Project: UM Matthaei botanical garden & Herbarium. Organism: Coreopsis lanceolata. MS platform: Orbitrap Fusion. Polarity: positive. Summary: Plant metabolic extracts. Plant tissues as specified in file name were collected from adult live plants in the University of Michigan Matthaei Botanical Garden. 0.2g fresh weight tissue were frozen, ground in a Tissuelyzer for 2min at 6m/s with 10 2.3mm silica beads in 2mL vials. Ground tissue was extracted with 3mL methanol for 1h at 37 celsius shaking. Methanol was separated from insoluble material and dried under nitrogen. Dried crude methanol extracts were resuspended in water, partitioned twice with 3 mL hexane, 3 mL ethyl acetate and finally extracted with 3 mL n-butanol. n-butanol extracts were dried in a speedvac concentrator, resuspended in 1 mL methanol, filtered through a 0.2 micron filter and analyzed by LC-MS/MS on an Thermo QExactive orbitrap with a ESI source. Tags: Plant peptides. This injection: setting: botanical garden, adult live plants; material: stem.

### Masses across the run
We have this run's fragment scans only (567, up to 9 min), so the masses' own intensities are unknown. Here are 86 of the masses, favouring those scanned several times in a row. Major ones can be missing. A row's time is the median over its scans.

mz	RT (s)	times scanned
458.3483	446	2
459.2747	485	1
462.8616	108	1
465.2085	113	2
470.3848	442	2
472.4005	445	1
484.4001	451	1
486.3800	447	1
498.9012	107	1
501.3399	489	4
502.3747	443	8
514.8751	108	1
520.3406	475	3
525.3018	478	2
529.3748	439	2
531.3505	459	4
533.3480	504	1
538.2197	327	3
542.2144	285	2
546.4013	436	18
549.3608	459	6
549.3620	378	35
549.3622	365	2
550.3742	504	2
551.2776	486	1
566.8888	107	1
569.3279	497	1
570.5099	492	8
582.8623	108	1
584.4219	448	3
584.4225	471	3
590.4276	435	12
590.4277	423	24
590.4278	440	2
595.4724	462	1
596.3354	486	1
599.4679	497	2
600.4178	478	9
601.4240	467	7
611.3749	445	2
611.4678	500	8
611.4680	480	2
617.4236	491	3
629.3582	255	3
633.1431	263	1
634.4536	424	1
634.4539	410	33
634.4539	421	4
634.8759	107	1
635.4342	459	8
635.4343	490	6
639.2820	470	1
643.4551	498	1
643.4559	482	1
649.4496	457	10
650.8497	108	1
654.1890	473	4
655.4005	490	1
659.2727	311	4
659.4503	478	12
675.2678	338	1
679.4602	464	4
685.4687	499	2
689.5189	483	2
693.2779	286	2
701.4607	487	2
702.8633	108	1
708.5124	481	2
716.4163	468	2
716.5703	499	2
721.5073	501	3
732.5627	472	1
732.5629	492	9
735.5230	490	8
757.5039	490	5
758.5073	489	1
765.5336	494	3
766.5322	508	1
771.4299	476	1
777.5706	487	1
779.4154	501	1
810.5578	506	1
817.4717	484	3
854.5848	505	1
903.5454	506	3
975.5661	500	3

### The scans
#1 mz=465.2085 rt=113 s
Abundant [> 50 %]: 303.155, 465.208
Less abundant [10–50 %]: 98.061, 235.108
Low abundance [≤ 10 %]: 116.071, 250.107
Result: [M+H]+ of C19H32N2O11; a weak lead is COC1=C(NC(CCC(N)=O)COC2OC(CO)C(O)C(O)C2O)CC(O)(CO)CC1=O or something close to it. Confidence 0.51.
Candidates for C19H32N2O11 [M+H]+, with the chance of each:
- 38% COC1=C(NC(CCC(N)=O)COC2OC(CO)C(O)C(O)C2O)CC(O)(CO)CC1=O
- 18% COC1=C(NC(CCC(N)=O)COC2C(CO)OC(O)C(O)C2O)CC(O)(CO)CC1=O
- 3% COC1=C(NC(CO)CCC(N)=O)CC(CO)(OC2C(CO)OC(O)C(O)C2O)CC1=O
- 41% not listed
Annotated peaks:
- 98.061 C5H8NO+
- 116.071 C5H10NO2+
- 235.108 C12H15N2O3+
- 250.107 C13H16NO4+
- 303.155 C13H23N2O6+
- 465.208 precursor

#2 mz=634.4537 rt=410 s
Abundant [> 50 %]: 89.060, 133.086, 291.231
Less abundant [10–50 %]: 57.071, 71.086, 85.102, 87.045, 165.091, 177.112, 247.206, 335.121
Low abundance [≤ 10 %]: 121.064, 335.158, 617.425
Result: Nonoxynol-9, C33H60O10, [M+NH4]+, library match (level 2). SMILES CCCCCCCCCc1ccc(OCCOCCOCCOCCOCCOCCOCCOCCOCCO)cc1.
Annotated peaks:
- 57.071 C4H9+
- 71.086 C5H11+
- 85.102 C6H13+
- 87.045 C4H7O2+
- 89.060 C4H9O2+
- 121.064 C8H9O+
- 133.086 C6H13O3+
- 165.091 C10H13O2+
- 177.112 C8H17O4+
- 247.206 C17H27O+
- 291.231 C19H31O2+
- 617.425 C33H61O10+ loss of NH3

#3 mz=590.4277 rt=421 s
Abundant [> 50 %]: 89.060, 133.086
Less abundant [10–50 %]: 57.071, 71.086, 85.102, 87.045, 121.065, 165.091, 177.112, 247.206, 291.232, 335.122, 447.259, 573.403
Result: [M+NH4]+ of C31H56O9; a weak lead is CCCCCCCCCc1ccc(OCCOCCOCCOCCOCCOCCOCCOCCO)cc1 or something close to it. Confidence 0.53. Class: Phenol ethers.
Candidates for C31H56O9 [M+NH4]+, with the chance of each:
- 42% CCCCCCCCCc1ccc(OCCOCCOCCOCCOCCOCCOCCOCCO)cc1
- 7% CCCCCCC(C)(C)c1ccc(OCCOCCOCCOCCOCCOCCOCCOCCO)cc1
- 3% CCC(C)CCC(CC)c1ccc(OCCOCCOCCOCCOCCOCCOCCOCCO)cc1
- 48% not listed
Annotated peaks:
- 57.071 C4H9+
- 71.086 C5H11+
- 85.102 C6H13+
- 87.045 C4H7O2+
- 121.065 C8H9O+
- 165.091 C10H13O2+
- 247.206 C17H27O+
- 291.232 C19H31O2+
- 447.259 C22H39O9+
- 573.403 C31H57O9+ loss of NH3

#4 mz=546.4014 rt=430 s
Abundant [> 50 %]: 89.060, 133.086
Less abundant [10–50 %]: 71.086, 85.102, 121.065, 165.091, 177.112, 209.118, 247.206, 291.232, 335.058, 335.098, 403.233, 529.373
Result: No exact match. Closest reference: Nonoxynol-9, CCCCCCCCCc1ccc(OCCOCCOCCOCCOCCOCCOCCOCCOCCO)cc1 ([M+NH4]+ 634.4525), shifted by -88.0524 (-C4H8O2). (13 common, 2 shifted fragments) Formula C29H52O8, [M+NH4]+. The link is tentative.
Annotated peaks:
- 71.086 C5H11+
- 85.102 C6H13+
- 121.065 C8H9O+
- 165.091 C10H13O2+
- 209.118 C12H17O3+
- 247.206 C17H27O+
- 291.232 C19H31O2+
- 403.233 C20H35O8+
- 529.373 C29H53O8+ loss of NH3

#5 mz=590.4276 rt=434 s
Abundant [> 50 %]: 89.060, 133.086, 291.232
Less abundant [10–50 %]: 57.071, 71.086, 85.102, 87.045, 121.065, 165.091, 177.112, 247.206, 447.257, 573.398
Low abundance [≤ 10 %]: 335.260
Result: [M+NH4]+ of C31H56O9; a weak lead is CCCCCCCCCc1ccc(OCCOCCOCCOCCOCCOCCOCCOCCO)cc1 or something close to it. Confidence 0.53. Class: Phenol ethers.
Candidates for C31H56O9 [M+NH4]+, with the chance of each:
- 42% CCCCCCCCCc1ccc(OCCOCCOCCOCCOCCOCCOCCOCCO)cc1
- 7% CCCCCCC(C)(C)c1ccc(OCCOCCOCCOCCOCCOCCOCCOCCO)cc1
- 3% CCC(C)CCC(CC)c1ccc(OCCOCCOCCOCCOCCOCCOCCOCCO)cc1
- 48% not listed
Annotated peaks:
- 57.071 C4H9+
- 71.086 C5H11+
- 85.102 C6H13+
- 87.045 C4H7O2+
- 121.065 C8H9O+
- 165.091 C10H13O2+
- 247.206 C17H27O+
- 291.232 C19H31O2+
- 447.257 C22H39O9+
- 573.398 C31H57O9+ loss of NH3

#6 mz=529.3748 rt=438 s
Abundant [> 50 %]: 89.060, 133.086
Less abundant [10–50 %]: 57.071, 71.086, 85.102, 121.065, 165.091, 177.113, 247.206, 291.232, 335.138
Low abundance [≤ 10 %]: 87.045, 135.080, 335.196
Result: Appears at about the same time as scan 4, and together they fit one molecule, C29H52O8, as [M+NH4]+ there and [M+H]+ here. [M+H]+ of C29H52O8; a weak lead is CCCCCCCCCc1ccc(OCCOCCOCCOCCOCCOCCOCCO)cc1 or something close to it. Confidence 0.53.
Candidates for C29H52O8 [M+H]+, with the chance of each:
- 43% CCCCCCCCCc1ccc(OCCOCCOCCOCCOCCOCCOCCO)cc1
- 5% CCCCCCC(C)(C)c1ccc(OCCOCCOCCOCCOCCOCCOCCO)cc1
- 3% CCCCCCCCCc1ccccc1OCCOCCOCCOCCOCCOCCOCCO
- 49% not listed
Annotated peaks:
- 57.071 C4H9+
- 71.086 C5H11+
- 85.102 C6H13+
- 87.045 C4H7O2+
- 121.065 C8H9O+
- 135.080 C9H11O+
- 165.091 C10H13O2+
- 247.206 C17H27O+
- 291.232 C19H31O2+

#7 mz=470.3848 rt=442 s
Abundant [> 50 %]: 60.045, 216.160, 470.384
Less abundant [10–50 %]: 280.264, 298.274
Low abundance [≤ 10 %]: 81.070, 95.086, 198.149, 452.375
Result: A weak lead: Cer 27:2;O4, C27H51NO5, [M+H]+. Confidence 0.58.
Annotated peaks:
- 60.045 C2H6NO+
- 81.070 C6H9+
- 95.086 C7H11+
- 198.149 C11H20NO2+
- 216.160 C11H22NO3+
- 280.264 C18H34NO+
- 298.274 C18H36NO2+
- 452.375 C27H50NO4+ loss of H2O
- 470.384 precursor

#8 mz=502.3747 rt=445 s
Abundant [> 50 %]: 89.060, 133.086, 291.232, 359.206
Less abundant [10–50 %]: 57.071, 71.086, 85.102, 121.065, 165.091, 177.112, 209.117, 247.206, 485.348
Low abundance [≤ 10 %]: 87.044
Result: Ion C27H52NO7+, likely [M+NH4]+ of C27H48O7; structure open. Confidence 0.99.
Candidates for C27H48O7 [M+NH4]+, with the chance of each:
- 21% CCCCCCC(C)(C)c1ccc(OCCOCCOCCOCCOCCOCCO)cc1
- 14% CCCCCCCCCc1ccc(OCCOCCOCCOCCOCCOCCO)cc1
- 65% not listed
Annotated peaks:
- 57.071 C4H9+
- 71.086 C5H11+
- 85.102 C6H13+
- 87.044 C4H7O2+
- 121.065 C8H9O+
- 165.091 C10H13O2+
- 209.117 C12H17O3+
- 247.206 C17H27O+
- 359.206 C18H31O7+
- 485.348 C27H49O7+ loss of NH3

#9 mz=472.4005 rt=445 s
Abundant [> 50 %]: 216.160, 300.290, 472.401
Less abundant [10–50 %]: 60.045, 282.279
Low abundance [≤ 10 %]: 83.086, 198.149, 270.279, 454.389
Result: A weak lead: Cer 27:1;O4, C27H53NO5, [M+H]+. Confidence 0.67.
Annotated peaks:
- 60.045 C2H6NO+
- 83.086 C6H11+
- 198.149 C11H20NO2+
- 216.160 C11H22NO3+
- 270.279 C17H36NO+
- 282.279 C18H36NO+
- 300.290 C18H38NO2+
- 454.389 C27H52NO4+ loss of H2O
- 472.401 precursor

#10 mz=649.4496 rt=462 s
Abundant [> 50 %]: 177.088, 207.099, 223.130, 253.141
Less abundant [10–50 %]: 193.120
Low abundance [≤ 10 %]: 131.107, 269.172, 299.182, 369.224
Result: Ion C32H66NaO11+, likely [M+Na]+ of C32H66O11; structure open. Confidence 0.88. Class: Organooxygen compounds. Another ion of the same compound would help confirm this.
Annotated peaks:
- 131.107 C7H15O2+
- 269.172 C13H26NaO4+
- 299.182 C14H28NaO5+

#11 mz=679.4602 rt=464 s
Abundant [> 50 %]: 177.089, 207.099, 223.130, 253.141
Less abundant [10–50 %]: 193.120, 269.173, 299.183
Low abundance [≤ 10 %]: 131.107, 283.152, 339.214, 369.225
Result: [M+Na]+ of C33H68O12, probably PPG (11), CC(O)COC(C)COC(C)COC(C)COC(C)COC(C)COC(C)COC(C)COC(C)COC(C)COC(C)CO. Confidence 0.83. Class: Organooxygen compounds. Another ion of the same compound would help confirm this.
Annotated peaks:
- 131.107 C7H15O2+
- 269.173 C13H26NaO4+
- 299.183 C14H28NaO5+

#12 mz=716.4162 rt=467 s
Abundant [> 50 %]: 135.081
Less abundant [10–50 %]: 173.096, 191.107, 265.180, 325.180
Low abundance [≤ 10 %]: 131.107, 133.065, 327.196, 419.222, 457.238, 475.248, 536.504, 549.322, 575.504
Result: [M+NH4]+ of C43H54O8; a weak lead is CCCCOCC(O)COc1ccc(C(C)(C)c2ccc(OCC(O)COc3ccc(C(C)(C)c4ccc(OCC5CO5)cc4)cc3)cc2)cc1 or something close to it. Confidence 0.51.
Candidates for C43H54O8 [M+NH4]+, with the chance of each:
- 37% CCCCOCC(O)COc1ccc(C(C)(C)c2ccc(OCC(O)COc3ccc(C(C)(C)c4ccc(OCC5CO5)cc4)cc3)cc2)cc1
- 15% CC(C)COCC(O)COc1ccc(C(C)(C)c2ccc(OCC(O)COc3ccc(C(C)(C)c4ccc(OCC5CO5)cc4)cc3)cc2)cc1
- 48% not listed
Annotated peaks:
- 131.107 C7H15O2+
- 133.065 C9H9O+
- 135.081 C9H11O+
- 173.096 C12H13O+
- 191.107 C12H15O2+
- 265.180 C16H25O3+
- 325.180 C21H25O3+
- 327.196 C21H27O3+
- 419.222 C27H31O4+
- 457.238 C30H33O4+
- 475.248 C30H35O5+
- 549.322 C34H45O6+

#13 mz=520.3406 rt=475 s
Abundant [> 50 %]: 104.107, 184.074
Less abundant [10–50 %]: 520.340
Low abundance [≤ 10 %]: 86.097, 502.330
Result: Fragments are those of a lysophosphatidylcholine. Mass fits LPC 18:2, C26H50NO7P, as [M+H]+.
Annotated peaks:
- 86.097 C5H12N+
- 104.107 C5H14NO+
- 184.074 C5H15NO4P+
- 502.330 C26H49NO6P+ loss of H2O
- 520.340 precursor

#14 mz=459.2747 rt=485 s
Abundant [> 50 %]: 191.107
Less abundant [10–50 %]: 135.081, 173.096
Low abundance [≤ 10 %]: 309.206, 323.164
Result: [M+H]+ of C27H38O6, probably CCCCOCCOCC(O)COc1ccc(C(C)(C)c2ccc(OCC3CO3)cc2)cc1. Confidence 0.71. Class: Benzene and substituted derivatives.
Candidates for C27H38O6 [M+H]+, with the chance of each:
- 71% CCCCOCCOCC(O)COc1ccc(C(C)(C)c2ccc(OCC3CO3)cc2)cc1
- 29% not listed
Annotated peaks:
- 135.081 C9H11O+
- 173.096 C12H13O+
- 191.107 C12H15O2+
- 309.206 C18H29O4+

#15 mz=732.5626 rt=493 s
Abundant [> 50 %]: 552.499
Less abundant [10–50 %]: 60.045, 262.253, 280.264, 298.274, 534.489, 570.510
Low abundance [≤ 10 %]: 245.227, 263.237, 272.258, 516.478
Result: Ion C40H78NO10+, likely [M+H]+ of C40H77NO10; structure open. Confidence 0.99.
Annotated peaks:
- 60.045 C2H6NO+
- 245.227 C18H29+
- 262.253 C18H32N+
- 263.237 C18H31O+
- 272.258 C16H34NO2+
- 280.264 C18H34NO+
- 298.274 C18H36NO2+
- 534.489 C34H64NO3+
- 552.499 C34H66NO4+
- 570.510 C34H68NO5+

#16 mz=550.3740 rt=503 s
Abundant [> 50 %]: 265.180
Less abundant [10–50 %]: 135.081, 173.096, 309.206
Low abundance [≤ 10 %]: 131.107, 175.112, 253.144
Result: Tentatively CCCCOCCOCC(O)COc1ccc(C(C)(C)c2ccc(OCC(O)COCCCC)cc2)cc1 (C31H48O7, [M+NH4]+). Confidence 0.65.
Candidates for C31H48O7 [M+NH4]+, with the chance of each:
- 65% CCCCOCCOCC(O)COc1ccc(C(C)(C)c2ccc(OCC(O)COCCCC)cc2)cc1
- 3% CC(C)COCCOCC(O)COc1ccc(C(C)(C)c2ccc(OCC(O)COCC(C)C)cc2)cc1 (in silico)
- 32% not listed
Annotated peaks:
- 131.107 C7H15O2+
- 135.081 C9H11O+
- 173.096 C12H13O+
- 175.112 C12H15O+
- 253.144 C14H21O4+
- 265.180 C16H25O3+
- 309.206 C18H29O4+

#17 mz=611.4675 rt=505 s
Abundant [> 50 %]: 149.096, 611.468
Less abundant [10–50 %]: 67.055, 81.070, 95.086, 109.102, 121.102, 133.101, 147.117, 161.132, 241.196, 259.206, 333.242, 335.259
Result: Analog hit: DG 36:6 | [M+H]+ | delta -2.0157 | -H2. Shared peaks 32, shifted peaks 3. So [M+H]+ of C39H62O5. The formula is firmer than the structure.
Annotated peaks:
- 67.055 C5H7+
- 81.070 C6H9+
- 95.086 C7H11+
- 109.102 C8H13+
- 121.102 C9H13+
- 133.101 C10H13+
- 147.117 C11H15+
- 161.132 C12H17+
- 259.206 C18H27O+
- 333.242 C21H33O3+
- 335.259 C21H35O3+
- 611.468 precursor

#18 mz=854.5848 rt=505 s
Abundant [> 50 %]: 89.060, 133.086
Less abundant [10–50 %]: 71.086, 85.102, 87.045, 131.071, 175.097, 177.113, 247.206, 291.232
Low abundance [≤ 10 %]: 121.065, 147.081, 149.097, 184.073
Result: [M+NH4]+ of C43H80O15; a weak lead is CCCCCCCCCc1ccc(OCCOCCOCCOCCOCCOCCOCCOCCOCCOCCOCCOCCOCCOCCO)cc1 or something close to it. Confidence 0.52.
Candidates for C43H80O15 [M+NH4]+, with the chance of each:
- 33% CCCCCCCCCc1ccc(OCCOCCOCCOCCOCCOCCOCCOCCOCCOCCOCCOCCOCCOCCO)cc1
- 6% CCC(C)CCC(CC)c1ccc(OCCOCCOCCOCCOCCOCCOCCOCCOCCOCCOCCOCCOCCOCCO)cc1
- 4% CCCCCCC(C)(C)c1ccc(OCCOCCOCCOCCOCCOCCOCCOCCOCCOCCOCCOCCOCCOCCO)cc1
- 57% not listed
Annotated peaks:
- 71.086 C5H11+
- 85.102 C6H13+
- 87.045 C4H7O2+
- 89.060 C4H9O2+
- 121.065 C8H9O+
- 131.071 C6H11O3+
- 133.086 C6H13O3+
- 147.081 C10H11O+
- 149.097 C10H13O+
- 175.097 C8H15O4+
- 177.113 C8H17O4+
- 247.206 C17H27O+
- 291.232 C19H31O2+

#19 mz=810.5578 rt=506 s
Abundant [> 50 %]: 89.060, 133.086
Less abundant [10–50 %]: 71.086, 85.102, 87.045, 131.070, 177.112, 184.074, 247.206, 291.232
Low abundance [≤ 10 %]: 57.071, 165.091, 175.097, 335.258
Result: [M+NH4]+ of C41H76O14; a weak lead is CCCCCCCCCc1ccc(OCCOCCOCCOCCOCCOCCOCCOCCOCCOCCOCCOCCOCCO)cc1 or something close to it. Confidence 0.52.
Candidates for C41H76O14 [M+NH4]+, with the chance of each:
- 23% CCCCCCCCCc1ccc(OCCOCCOCCOCCOCCOCCOCCOCCOCCOCCOCCOCCOCCO)cc1
- 5% CCCCCCC(C)(C)c1ccc(OCCOCCOCCOCCOCCOCCOCCOCCOCCOCCOCCOCCOCCO)cc1
- 5% CCC(C)CCC(CC)c1ccc(OCCOCCOCCOCCOCCOCCOCCOCCOCCOCCOCCOCCOCCO)cc1
- 3% CCCCCC(C)(CC)c1ccc(OCCOCCOCCOCCOCCOCCOCCOCCOCCOCCOCCOCCOCCO)cc1
- 64% not listed
Annotated peaks:
- 57.071 C4H9+
- 71.086 C5H11+
- 85.102 C6H13+
- 87.045 C4H7O2+
- 89.060 C4H9O2+
- 131.070 C6H11O3+
- 133.086 C6H13O3+
- 165.091 C10H13O2+
- 175.097 C8H15O4+
- 177.112 C8H17O4+
- 247.206 C17H27O+
- 291.232 C19H31O2+
- 335.258 C21H35O3+

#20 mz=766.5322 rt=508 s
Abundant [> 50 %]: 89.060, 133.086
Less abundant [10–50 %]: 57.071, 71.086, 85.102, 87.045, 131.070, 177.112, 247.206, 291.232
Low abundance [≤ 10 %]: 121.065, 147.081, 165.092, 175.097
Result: [M+NH4]+ of C39H72O13; a weak lead is CCCCCCCCCc1ccc(OCCOCCOCCOCCOCCOCCOCCOCCOCCOCCOCCOCCO)cc1 or something close to it. Confidence 0.52.
Candidates for C39H72O13 [M+NH4]+, with the chance of each:
- 33% CCCCCCCCCc1ccc(OCCOCCOCCOCCOCCOCCOCCOCCOCCOCCOCCOCCO)cc1
- 4% CCCCCCC(C)(C)c1ccc(OCCOCCOCCOCCOCCOCCOCCOCCOCCOCCOCCOCCO)cc1
- 63% not listed
Annotated peaks:
- 57.071 C4H9+
- 71.086 C5H11+
- 85.102 C6H13+
- 87.045 C4H7O2+
- 89.060 C4H9O2+
- 121.065 C8H9O+
- 131.070 C6H11O3+
- 133.086 C6H13O3+
- 147.081 C10H11O+
- 165.092 C10H13O2+
- 175.097 C8H15O4+
- 177.112 C8H17O4+
- 247.206 C17H27O+
- 291.232 C19H31O2+

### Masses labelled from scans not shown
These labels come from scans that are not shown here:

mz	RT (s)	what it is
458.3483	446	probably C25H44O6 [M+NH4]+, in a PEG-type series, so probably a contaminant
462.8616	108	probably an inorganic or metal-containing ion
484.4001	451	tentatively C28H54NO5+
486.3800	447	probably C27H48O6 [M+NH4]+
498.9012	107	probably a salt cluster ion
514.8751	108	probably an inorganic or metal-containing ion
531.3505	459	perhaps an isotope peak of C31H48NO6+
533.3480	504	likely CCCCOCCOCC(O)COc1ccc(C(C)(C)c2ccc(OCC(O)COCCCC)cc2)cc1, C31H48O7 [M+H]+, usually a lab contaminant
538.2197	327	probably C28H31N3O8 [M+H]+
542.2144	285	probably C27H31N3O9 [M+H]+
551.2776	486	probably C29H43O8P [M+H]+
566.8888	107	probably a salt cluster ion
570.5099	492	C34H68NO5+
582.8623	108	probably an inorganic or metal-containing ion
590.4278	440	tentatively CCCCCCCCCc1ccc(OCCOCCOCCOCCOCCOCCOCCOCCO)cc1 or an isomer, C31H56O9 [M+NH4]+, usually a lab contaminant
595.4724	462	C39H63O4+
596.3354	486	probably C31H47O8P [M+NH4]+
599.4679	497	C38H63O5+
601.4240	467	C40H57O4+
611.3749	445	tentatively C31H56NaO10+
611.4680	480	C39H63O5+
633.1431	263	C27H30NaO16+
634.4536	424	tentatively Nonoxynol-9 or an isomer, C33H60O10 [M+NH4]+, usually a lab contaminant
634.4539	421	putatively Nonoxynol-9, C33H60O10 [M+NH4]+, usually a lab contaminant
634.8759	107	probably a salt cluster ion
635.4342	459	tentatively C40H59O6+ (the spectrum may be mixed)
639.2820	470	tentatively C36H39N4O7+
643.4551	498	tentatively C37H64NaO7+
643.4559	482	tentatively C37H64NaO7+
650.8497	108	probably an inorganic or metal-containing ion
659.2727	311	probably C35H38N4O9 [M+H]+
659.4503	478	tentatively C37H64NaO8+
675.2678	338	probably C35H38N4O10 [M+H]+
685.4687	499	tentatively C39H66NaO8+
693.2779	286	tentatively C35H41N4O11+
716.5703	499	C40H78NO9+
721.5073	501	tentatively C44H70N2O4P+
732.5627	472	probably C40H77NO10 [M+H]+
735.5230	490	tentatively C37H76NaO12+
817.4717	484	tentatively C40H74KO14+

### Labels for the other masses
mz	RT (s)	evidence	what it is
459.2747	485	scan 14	likely CCCCOCCOCC(O)COc1ccc(C(C)(C)c2ccc(OCC3CO3)cc2)cc1, C27H38O6 [M+H]+, usually a lab contaminant
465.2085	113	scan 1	tentatively COC1=C(NC(CCC(N)=O)COC2OC(CO)C(O)C(O)C2O)CC(O)(CO)CC1=O or an isomer, C19H32N2O11 [M+H]+
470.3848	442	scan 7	tentatively Cer 27:2;O4, C27H51NO5 [M+H]+
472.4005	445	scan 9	tentatively Cer 27:1;O4, C27H53NO5 [M+H]+
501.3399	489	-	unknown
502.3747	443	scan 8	probably C27H48O7 [M+NH4]+, in a PEG-type series, so probably a contaminant
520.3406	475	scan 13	LPC 18:2, C26H50NO7P [M+H]+
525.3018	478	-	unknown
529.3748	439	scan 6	tentatively CCCCCCCCCc1ccc(OCCOCCOCCOCCOCCOCCOCCO)cc1 or an isomer, C29H52O8 [M+H]+, usually a lab contaminant
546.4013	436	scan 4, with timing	probably [M+NH4]+ of the molecule that gives 529.3748 (tentatively CCCCCCCCCc1ccc(OCCOCCOCCOCCOCCOCCOCCO)cc1 or an isomer), usually a lab contaminant
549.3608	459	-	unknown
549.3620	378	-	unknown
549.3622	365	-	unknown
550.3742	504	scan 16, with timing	probably [M+NH4]+ of the molecule that gives 533.3480 (C31H48O7), usually a lab contaminant
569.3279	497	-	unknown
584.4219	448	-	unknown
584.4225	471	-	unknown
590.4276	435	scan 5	tentatively CCCCCCCCCc1ccc(OCCOCCOCCOCCOCCOCCOCCOCCO)cc1 or an isomer, C31H56O9 [M+NH4]+, usually a lab contaminant
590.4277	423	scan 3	tentatively CCCCCCCCCc1ccc(OCCOCCOCCOCCOCCOCCOCCOCCO)cc1 or an isomer, C31H56O9 [M+NH4]+, usually a lab contaminant
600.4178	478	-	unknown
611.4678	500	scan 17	probably C39H62O5 [M+H]+
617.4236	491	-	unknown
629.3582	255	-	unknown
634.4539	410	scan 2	putatively Nonoxynol-9, C33H60O10 [M+NH4]+, usually a lab contaminant
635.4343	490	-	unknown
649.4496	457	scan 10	probably C32H66O11 [M+Na]+
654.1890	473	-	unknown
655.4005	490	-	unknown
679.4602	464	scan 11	likely PPG (11), C33H68O12 [M+Na]+, usually a lab contaminant
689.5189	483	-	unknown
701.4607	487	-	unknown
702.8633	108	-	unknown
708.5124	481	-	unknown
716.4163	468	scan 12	tentatively CCCCOCC(O)COc1ccc(C(C)(C)c2ccc(OCC(O)COc3ccc(C(C)(C)c4ccc(OCC5CO5)cc4)cc3)cc2)cc1 or an isomer, C43H54O8 [M+NH4]+
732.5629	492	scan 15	probably C40H77NO10 [M+H]+
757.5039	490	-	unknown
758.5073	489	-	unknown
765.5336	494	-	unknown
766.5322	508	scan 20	tentatively CCCCCCCCCc1ccc(OCCOCCOCCOCCOCCOCCOCCOCCOCCOCCOCCOCCO)cc1 or an isomer, C39H72O13 [M+NH4]+, usually a lab contaminant
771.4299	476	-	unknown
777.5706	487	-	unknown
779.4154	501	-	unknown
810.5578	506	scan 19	tentatively CCCCCCCCCc1ccc(OCCOCCOCCOCCOCCOCCOCCOCCOCCOCCOCCOCCOCCO)cc1 or an isomer, C41H76O14 [M+NH4]+, usually a lab contaminant
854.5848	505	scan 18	tentatively CCCCCCCCCc1ccc(OCCOCCOCCOCCOCCOCCOCCOCCOCCOCCOCCOCCOCCOCCO)cc1 or an isomer, C43H80O15 [M+NH4]+, usually a lab contaminant
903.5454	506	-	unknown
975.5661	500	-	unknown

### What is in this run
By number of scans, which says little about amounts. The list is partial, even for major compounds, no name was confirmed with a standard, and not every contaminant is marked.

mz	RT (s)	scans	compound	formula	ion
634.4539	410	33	putatively Nonoxynol-9, usually a lab contaminant	C33H60O10	[M+NH4]+
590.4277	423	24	tentatively CCCCCCCCCc1ccc(OCCOCCOCCOCCOCCOCCOCCOCCO)cc1 or an isomer, usually a lab contaminant	C31H56O9	[M+NH4]+
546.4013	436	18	tentatively CCCCCCCCCc1ccc(OCCOCCOCCOCCOCCOCCOCCO)cc1 or an isomer, usually a lab contaminant	C29H52O8	probably [M+NH4]+
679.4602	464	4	likely PPG (11), usually a lab contaminant	C33H68O12	[M+Na]+
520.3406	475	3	LPC 18:2	C26H50NO7P	[M+H]+
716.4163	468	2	tentatively CCCCOCC(O)COc1ccc(C(C)(C)c2ccc(OCC(O)COc3ccc(C(C)(C)c4ccc(OCC5CO5)cc4)cc3)cc2)cc1 or an isomer	C43H54O8	[M+NH4]+
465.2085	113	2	tentatively COC1=C(NC(CCC(N)=O)COC2OC(CO)C(O)C(O)C2O)CC(O)(CO)CC1=O or an isomer	C19H32N2O11	[M+H]+
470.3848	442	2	tentatively Cer 27:2;O4	C27H51NO5	[M+H]+
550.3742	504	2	likely CCCCOCCOCC(O)COc1ccc(C(C)(C)c2ccc(OCC(O)COCCCC)cc2)cc1, usually a lab contaminant	C31H48O7	probably [M+NH4]+
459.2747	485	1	likely CCCCOCCOCC(O)COc1ccc(C(C)(C)c2ccc(OCC3CO3)cc2)cc1, usually a lab contaminant	C27H38O6	[M+H]+
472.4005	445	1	tentatively Cer 27:1;O4	C27H53NO5	[M+H]+
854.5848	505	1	tentatively CCCCCCCCCc1ccc(OCCOCCOCCOCCOCCOCCOCCOCCOCCOCCOCCOCCOCCOCCO)cc1 or an isomer, usually a lab contaminant	C43H80O15	[M+NH4]+
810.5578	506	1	tentatively CCCCCCCCCc1ccc(OCCOCCOCCOCCOCCOCCOCCOCCOCCOCCOCCOCCOCCO)cc1 or an isomer, usually a lab contaminant	C41H76O14	[M+NH4]+
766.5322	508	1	tentatively CCCCCCCCCc1ccc(OCCOCCOCCOCCOCCOCCOCCOCCOCCOCCOCCOCCO)cc1 or an isomer, usually a lab contaminant	C39H72O13	[M+NH4]+